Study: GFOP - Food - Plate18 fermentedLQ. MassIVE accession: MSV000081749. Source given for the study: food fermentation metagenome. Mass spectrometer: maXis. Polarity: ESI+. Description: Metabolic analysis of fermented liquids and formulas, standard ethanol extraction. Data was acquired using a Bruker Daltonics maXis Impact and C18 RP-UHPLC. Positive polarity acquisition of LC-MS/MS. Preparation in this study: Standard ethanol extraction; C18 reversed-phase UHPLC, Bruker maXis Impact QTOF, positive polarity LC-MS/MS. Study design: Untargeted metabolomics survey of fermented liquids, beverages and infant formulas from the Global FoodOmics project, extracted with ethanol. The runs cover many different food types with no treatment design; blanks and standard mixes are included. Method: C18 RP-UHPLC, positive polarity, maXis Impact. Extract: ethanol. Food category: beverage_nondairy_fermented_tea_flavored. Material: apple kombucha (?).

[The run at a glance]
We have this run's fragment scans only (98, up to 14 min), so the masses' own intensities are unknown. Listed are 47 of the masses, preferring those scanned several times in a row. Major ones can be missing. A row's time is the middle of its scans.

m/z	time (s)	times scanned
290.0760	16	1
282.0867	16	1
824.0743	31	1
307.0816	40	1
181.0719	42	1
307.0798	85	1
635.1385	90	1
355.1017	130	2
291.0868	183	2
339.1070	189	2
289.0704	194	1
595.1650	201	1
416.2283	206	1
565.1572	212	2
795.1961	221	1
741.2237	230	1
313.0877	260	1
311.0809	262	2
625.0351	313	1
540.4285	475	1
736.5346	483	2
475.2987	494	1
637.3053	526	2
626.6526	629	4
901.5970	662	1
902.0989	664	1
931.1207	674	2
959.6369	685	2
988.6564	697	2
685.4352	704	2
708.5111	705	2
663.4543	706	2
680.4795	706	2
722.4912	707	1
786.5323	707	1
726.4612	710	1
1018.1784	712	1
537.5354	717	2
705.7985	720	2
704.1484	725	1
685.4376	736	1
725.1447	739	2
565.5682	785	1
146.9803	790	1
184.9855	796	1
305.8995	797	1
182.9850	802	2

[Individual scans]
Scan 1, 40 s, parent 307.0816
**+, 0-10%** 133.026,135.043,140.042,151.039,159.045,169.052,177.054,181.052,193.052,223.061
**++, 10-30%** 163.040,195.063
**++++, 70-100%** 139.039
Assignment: Fragments: 223.061 C11H11O5+, 177.054 C10H9O3+, 159.045 C10H7O2+, 151.039 C8H7O3+, 139.039 C7H7O3+, 135.043 C8H7O2+. Epigallocatechin, C15H14O7, [M+H]+, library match (level 2). SMILES C1c2c(O)cc(O)cc2OC(c2cc(O)c(O)c(O)c2)C1O

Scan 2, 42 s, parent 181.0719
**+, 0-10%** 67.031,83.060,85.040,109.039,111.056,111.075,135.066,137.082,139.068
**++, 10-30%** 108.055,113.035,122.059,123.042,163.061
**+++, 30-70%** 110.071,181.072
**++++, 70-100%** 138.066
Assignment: Losses: H2O (water) to 163.061. Level 2: Theobromine | C7H8N4O2 | [M+H]+ | Cn1cnc2c1c(=O)[nH]c(=O)n2C

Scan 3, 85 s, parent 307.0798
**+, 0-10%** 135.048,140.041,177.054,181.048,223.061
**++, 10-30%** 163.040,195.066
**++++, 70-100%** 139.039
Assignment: Peaks explained: 177.054 C10H9O3+, 139.039 C7H7O3+. Neutral formula C15H14O7 ([M+H]+); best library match Epigallocatechin, SMILES Oc1cc(O)c2c(c1)OC(c1cc(O)c(O)c(O)c1)C(O)C2. (Flavonoids)

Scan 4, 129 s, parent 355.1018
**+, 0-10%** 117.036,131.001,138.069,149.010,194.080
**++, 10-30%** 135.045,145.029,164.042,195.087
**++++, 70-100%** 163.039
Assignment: Assigned ions: 163.039 C9H7O3+, 145.029 C9H5O2+, 135.045 C8H7O2+. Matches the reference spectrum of Chlorogenic Acid. Formula C16H18O9, ion [M+H]+, structure O=C(C=Cc1ccc(O)c(O)c1)OC1CC(O)(C(=O)O)CC(O)C1O. The spectrum does not separate it from Cryptochlorogenic acid (O=C(C=Cc1ccc(O)c(O)c1)OC1C(O)CC(O)(C(=O)O)CC1O).

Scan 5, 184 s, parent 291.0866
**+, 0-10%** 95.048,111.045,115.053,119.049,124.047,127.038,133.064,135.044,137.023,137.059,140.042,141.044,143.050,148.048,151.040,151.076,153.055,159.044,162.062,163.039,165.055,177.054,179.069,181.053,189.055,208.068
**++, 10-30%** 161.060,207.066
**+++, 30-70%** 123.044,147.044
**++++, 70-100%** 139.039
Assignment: [M+H]+, C15H14O6, Oc1cc(O)c2c(c1)OC(c1ccc(O)c(O)c1)C(O)C2, epicatechin [level 2] Ambiguous: 3`,4,4`,5,7-Pentahydroxyflavan (Oc1cc(O)c2c(c1)OC(c1ccc(O)c(O)c1)CC2O) fits too.

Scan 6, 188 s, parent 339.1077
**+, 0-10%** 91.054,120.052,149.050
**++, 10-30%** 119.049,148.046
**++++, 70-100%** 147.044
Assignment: Peaks explained: 147.044 C9H7O2+, 119.049 C8H7O+. Tentatively 4-P-Coumaroylquinic acid, O=C(C=Cc1ccc(O)cc1)OC1C(O)CC(O)(C(=O)O)CC1O or a related isomer (C16H18O8, [M+H]+).

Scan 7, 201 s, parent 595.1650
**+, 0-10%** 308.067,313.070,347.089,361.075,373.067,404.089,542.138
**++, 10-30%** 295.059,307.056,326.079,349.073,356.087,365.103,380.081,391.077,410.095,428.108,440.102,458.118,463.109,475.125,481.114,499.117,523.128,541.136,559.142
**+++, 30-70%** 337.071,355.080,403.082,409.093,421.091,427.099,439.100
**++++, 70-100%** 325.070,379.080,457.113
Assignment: Assigned ions: 481.114 C25H21O10+, 457.113 C23H21O10+, 355.080 C19H15O7+, 337.071 C19H13O6+, 325.070 C18H13O6+, 295.059 C17H11O5+. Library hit: Vicenin 2; C27H30O15; [M+H]+; O=c1cc(-c2ccc(O)cc2)oc2c(C3OC(CO)C(O)C(O)C3O)c(O)c(C3OC(CO)C(O)C(O)C3O)c(O)c12. Could also be 5,7-dihydroxy-3-(4-hydroxyphenyl)-6,8-bis[3,4,5-trihydroxy-6-(hydroxymethyl)oxan-2-yl]chromen-4-one (O=c1c(-c2ccc(O)cc2)coc2c(C3OC(CO)C(O)C(O)C3O)c(O)c(C3OC(CO)C(O)C(O)C3O)c(O)c12).

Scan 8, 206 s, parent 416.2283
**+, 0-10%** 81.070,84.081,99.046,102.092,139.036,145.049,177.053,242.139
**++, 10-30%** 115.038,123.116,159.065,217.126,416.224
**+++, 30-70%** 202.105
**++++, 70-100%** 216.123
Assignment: Peaks explained: 216.123 C10H18NO4+, 159.065 C7H11O4+, 145.049 C6H9O4+, 123.116 C9H15+, 102.092 C5H12NO+, 81.070 C6H9+. Likely formula C20H33NO8 ([M+H]+, ion C20H34NO8+).
Structure candidates for C20H33NO8 [M+H]+, most likely first:
  17% COC(=O)CCC(=O)OCCN1C(C)(C)CC(OC(=O)CCC(=O)O)CC1(C)C (in silico)
  83% not listed

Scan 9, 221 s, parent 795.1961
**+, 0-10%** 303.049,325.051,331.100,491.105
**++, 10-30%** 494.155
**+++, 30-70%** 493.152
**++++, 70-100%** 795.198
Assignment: Peaks explained: 491.105 C19H23O15+, 331.100 C12H20NaO9+. Likely formula C33H40O21 ([M+Na]+, ion C33H40NaO21+). Class: Flavonoids.
Structure candidates for C33H40O21 [M+Na]+, most likely first:
  7% quercetin-3-O-glc-1-3-rham-1-6-glucoside, CC1OC(OCC2OC(Oc3c(-c4ccc(O)c(O)c4)oc4cc(O)cc(O)c4c3=O)C(O)C(O)C2O)C(O)C(OC2OC(CO)C(O)C(O)C2O)C1O
  3% CC1OC(Oc2c(-c3ccc(O)c(O)c3)oc3cc(O)cc(O)c3c2=O)C(O)C(O)C1OC1OC(CO)C(OC2OC(CO)C(O)C(O)C2O)C(O)C1O
  3% CC1OC(OCC2OC(Oc3c(-c4ccc(O)c(O)c4)oc4cc(O)cc(O)c4c3=O)C(O)C(O)C2OC2OC(CO)C(O)C(O)C2O)C(O)C(O)C1O
  87% not listed

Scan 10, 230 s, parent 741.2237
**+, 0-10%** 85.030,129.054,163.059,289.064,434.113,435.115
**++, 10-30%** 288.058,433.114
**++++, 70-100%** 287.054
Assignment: Fragments: 433.114 C21H21O10+, 287.054 C15H11O6+. Likely formula C33H40O19 ([M+H]+, ion C33H41O19+). Class: Flavonoids.
Structure candidates for C33H40O19 [M+H]+, most likely first:
  13% CC1OC(Oc2cc(O)c3c(=O)c(OC4OC(C)C(O)C(O)C4OC4OC(CO)C(O)C(O)C4O)c(-c4ccc(O)cc4)oc3c2)C(O)C(O)C1O
  13% CC1OC(Oc2cc(O)c3c(=O)c(OC4OC(C)C(OC5OC(CO)C(O)C(O)C5O)C(O)C4O)c(-c4ccc(O)cc4)oc3c2)C(O)C(O)C1O
  8% Kaempferol-3-Glucoside-2''-Rhamnoside-7-Rhamnoside, CC1OC(Oc2cc(O)c3c(=O)c(OC4OC(CO)C(O)C(O)C4OC4OC(C)C(O)C(O)C4O)c(-c4ccc(O)cc4)oc3c2)C(O)C(O)C1O
  8% CC1OC(Oc2c(-c3ccc(O)cc3)oc3cc(OC4OC(CO)C(O)C(O)C4OC4OC(C)C(O)C(O)C4O)cc(O)c3c2=O)C(O)C(O)C1O
  58% not listed

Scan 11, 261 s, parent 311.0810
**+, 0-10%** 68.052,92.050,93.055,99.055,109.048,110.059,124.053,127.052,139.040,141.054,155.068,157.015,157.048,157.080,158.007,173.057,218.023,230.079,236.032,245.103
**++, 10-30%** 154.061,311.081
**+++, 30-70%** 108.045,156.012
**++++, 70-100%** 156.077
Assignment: Peaks explained: 156.077 C6H10N3O2+, 156.012 C6H6NO2S+, 108.045 C6H6NO+. Likely Sulfadimethoxine, COc1cc(NS(=O)(=O)c2ccc(N)cc2)nc(OC)n1 (C12H14N4O4S, [M+H]+). Class: Benzene and substituted derivatives.
Structure candidates for C12H14N4O4S [M+H]+, most likely first:
  79% Sulfadimethoxine, COc1cc(NS(=O)(=O)c2ccc(N)cc2)nc(OC)n1
  9% sulphamoprine, COc1cc(OC)nc(NS(=O)(=O)c2ccc(N)cc2)n1
  5% Sulfadoxine, COc1ncnc(NS(=O)(=O)c2ccc(N)cc2)c1OC
  7% not listed

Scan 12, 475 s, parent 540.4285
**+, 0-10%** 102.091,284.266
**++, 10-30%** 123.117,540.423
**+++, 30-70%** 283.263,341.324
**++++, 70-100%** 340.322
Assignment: Assigned product ions: 340.322 C21H42NO2+, 283.263 C18H35O2+. Likely formula C31H57NO6 ([M+H]+, ion C31H58NO6+). Class: Fatty Acyls.
Structure candidates for C31H57NO6 [M+H]+, most likely first:
  23% CCCCCCCCCCCCCCCC(=O)OCCN1C(C)(C)CC(OC(=O)CCC(=O)O)CC1(C)C (in silico)
  77% not listed

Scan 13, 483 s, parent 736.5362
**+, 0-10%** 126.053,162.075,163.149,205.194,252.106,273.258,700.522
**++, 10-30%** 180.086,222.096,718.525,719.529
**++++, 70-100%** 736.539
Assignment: Peaks explained: 718.525 C42H72NO8+, 222.096 C8H16NO6+, 205.194 C15H25+, 180.086 C6H14NO5+. Likely formula C42H73NO9 ([M+H]+, ion C42H74NO9+). Class: Prenol lipids.
Structure candidates for C42H73NO9 [M+H]+, most likely first:
  32% CC(CC(O)C(O)C(O)C(O)COC1C(N)C(O)C(O)C1(O)CO)C1CCC2(C)C1CCC1(C)C2C=CC2C3(C)CCC(C)C(C)(C)C3CCC21C
  68% not listed

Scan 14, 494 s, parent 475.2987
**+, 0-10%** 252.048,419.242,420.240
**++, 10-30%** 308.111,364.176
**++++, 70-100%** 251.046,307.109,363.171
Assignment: Likely formula C28H43O4P ([M+H]+, ion C28H44O4P+). Class: Organic phosphoric acids and derivatives.

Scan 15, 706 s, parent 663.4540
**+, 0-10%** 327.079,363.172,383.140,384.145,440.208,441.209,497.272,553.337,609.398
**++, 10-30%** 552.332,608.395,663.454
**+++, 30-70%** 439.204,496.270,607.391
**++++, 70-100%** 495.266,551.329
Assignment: Assigned ions: 551.329 C34H48O4P+, 495.266 C30H40O4P+. C42H63O4P, seen as [M+H]+. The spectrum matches Tris(2,4-di-tert-butylphenyl)phosphate, CC(C)(C)c1ccc(OP(=O)(Oc2ccc(C(C)(C)C)cc2C(C)(C)C)Oc2ccc(C(C)(C)C)cc2C(C)(C)C)c(C(C)(C)C)c1 (MSI level 2). Compound class: Organic phosphoric acids and derivatives.

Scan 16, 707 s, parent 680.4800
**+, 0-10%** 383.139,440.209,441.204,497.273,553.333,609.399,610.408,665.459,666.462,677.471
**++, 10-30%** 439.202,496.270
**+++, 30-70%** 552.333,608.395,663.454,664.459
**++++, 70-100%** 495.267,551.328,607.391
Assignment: Appears at about the same time as scan 15, and together they fit one molecule, C42H63O4P, as [M+H]+ there and [M+NH4]+ here. Assigned product ions: 607.391 C38H56O4P+, 551.328 C34H48O4P+. Likely Tris(2,4-di-tert-butylphenyl)phosphate, CC(C)(C)c1ccc(OP(=O)(Oc2ccc(C(C)(C)C)cc2C(C)(C)C)Oc2ccc(C(C)(C)C)cc2C(C)(C)C)c(C(C)(C)C)c1 (C42H63O4P, [M+NH4]+). Class: Organic phosphoric acids and derivatives.
Structure candidates for C42H63O4P [M+NH4]+, most likely first:
  80% Tris(2,4-di-tert-butylphenyl)phosphate, CC(C)(C)c1ccc(OP(=O)(Oc2ccc(C(C)(C)C)cc2C(C)(C)C)Oc2ccc(C(C)(C)C)cc2C(C)(C)C)c(C(C)(C)C)c1
  20% not listed

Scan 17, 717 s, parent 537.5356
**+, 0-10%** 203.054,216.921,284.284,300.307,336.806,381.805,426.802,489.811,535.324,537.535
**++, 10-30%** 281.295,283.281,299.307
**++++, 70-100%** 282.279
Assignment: Tentatively N-[2-(hexadecanoylamino)ethyl]hexadecanamide, CCCCCCCCCCCCCCCC(=O)NCCNC(=O)CCCCCCCCCCCCCCC or a related isomer (C34H68N2O2, [M+H]+). Class: Fatty Acyls.

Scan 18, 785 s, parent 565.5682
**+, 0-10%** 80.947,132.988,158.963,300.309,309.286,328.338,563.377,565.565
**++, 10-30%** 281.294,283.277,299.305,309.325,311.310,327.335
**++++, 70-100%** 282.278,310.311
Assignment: Assigned product ions: 310.311 C20H40NO+, 299.305 C18H39N2O+, 282.278 C18H36NO+. [M+H]+ of C36H72N2O2; probably N-[2-(hexadecanoylamino)ethyl]octadecanamide, CCCCCCCCCCCCCCCCCC(=O)NCCNC(=O)CCCCCCCCCCCCCCC or a near isomer.

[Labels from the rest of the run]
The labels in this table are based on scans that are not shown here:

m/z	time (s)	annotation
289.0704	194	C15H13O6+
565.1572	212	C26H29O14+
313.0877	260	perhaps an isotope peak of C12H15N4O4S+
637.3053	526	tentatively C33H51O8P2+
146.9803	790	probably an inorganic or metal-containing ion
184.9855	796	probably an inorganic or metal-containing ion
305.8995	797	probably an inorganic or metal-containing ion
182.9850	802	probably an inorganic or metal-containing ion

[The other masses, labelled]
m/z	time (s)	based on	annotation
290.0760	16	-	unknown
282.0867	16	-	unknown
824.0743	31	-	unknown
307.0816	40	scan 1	putatively Epigallocatechin, C15H14O7 [M+H]+
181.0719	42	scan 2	putatively Theobromine, C7H8N4O2 [M+H]+
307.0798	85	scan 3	putatively Epigallocatechin, C15H14O7 [M+H]+
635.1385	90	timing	probably [2M+Na]+ of the molecule that gives 307.0798 (putatively Epigallocatechin)
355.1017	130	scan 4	putatively Chlorogenic Acid or an isomer, C16H18O9 [M+H]+
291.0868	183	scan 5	putatively epicatechin or an isomer, C15H14O6 [M+H]+
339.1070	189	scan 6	tentatively 4-P-Coumaroylquinic acid or an isomer, C16H18O8 [M+H]+
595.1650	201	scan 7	putatively Vicenin 2 or an isomer, C27H30O15 [M+H]+
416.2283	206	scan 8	probably C20H33NO8 [M+H]+
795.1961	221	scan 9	probably C33H40O21 [M+Na]+
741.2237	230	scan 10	probably C33H40O19 [M+H]+
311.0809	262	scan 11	likely Sulfadimethoxine, C12H14N4O4S [M+H]+, often an added standard
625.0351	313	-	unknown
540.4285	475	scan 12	probably C31H57NO6 [M+H]+
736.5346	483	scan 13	probably C42H73NO9 [M+H]+
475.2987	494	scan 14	probably C28H43O4P [M+H]+
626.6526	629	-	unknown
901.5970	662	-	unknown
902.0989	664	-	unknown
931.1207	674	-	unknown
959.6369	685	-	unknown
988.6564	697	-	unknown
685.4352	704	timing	probably [M+Na]+ of the molecule that gives 663.4543 (putatively Tris(2,4-di-tert-butylphenyl)phosphate), usually a lab contaminant
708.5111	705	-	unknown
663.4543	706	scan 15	putatively Tris(2,4-di-tert-butylphenyl)phosphate, C42H63O4P [M+H]+, usually a lab contaminant
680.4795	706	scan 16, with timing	probably [M+NH4]+ of the molecule that gives 663.4543 (putatively Tris(2,4-di-tert-butylphenyl)phosphate), usually a lab contaminant
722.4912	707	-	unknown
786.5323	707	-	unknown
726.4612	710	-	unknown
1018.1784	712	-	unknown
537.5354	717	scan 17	tentatively N-[2-(hexadecanoylamino)ethyl]hexadecanamide or an isomer, C34H68N2O2 [M+H]+, usually a lab contaminant
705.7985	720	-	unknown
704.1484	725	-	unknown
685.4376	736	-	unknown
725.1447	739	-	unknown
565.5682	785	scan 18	likely N-[2-(hexadecanoylamino)ethyl]octadecanamide or an isomer, C36H72N2O2 [M+H]+, usually a lab contaminant

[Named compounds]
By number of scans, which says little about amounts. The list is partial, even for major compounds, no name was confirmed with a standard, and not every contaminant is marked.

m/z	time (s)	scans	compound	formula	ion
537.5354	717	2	tentatively N-[2-(hexadecanoylamino)ethyl]hexadecanamide or an isomer, usually a lab contaminant	C34H68N2O2	[M+H]+
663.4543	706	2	putatively Tris(2,4-di-tert-butylphenyl)phosphate, usually a lab contaminant	C42H63O4P	[M+H]+
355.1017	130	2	putatively Chlorogenic Acid or an isomer	C16H18O9	[M+H]+
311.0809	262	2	likely Sulfadimethoxine, often an added standard	C12H14N4O4S	[M+H]+
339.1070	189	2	tentatively 4-P-Coumaroylquinic acid or an isomer	C16H18O8	[M+H]+
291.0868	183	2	putatively epicatechin or an isomer	C15H14O6	[M+H]+
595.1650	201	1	putatively Vicenin 2 or an isomer	C27H30O15	[M+H]+
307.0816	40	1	putatively Epigallocatechin	C15H14O7	[M+H]+
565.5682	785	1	likely N-[2-(hexadecanoylamino)ethyl]octadecanamide or an isomer, usually a lab contaminant	C36H72N2O2	[M+H]+
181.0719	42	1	putatively Theobromine	C7H8N4O2	[M+H]+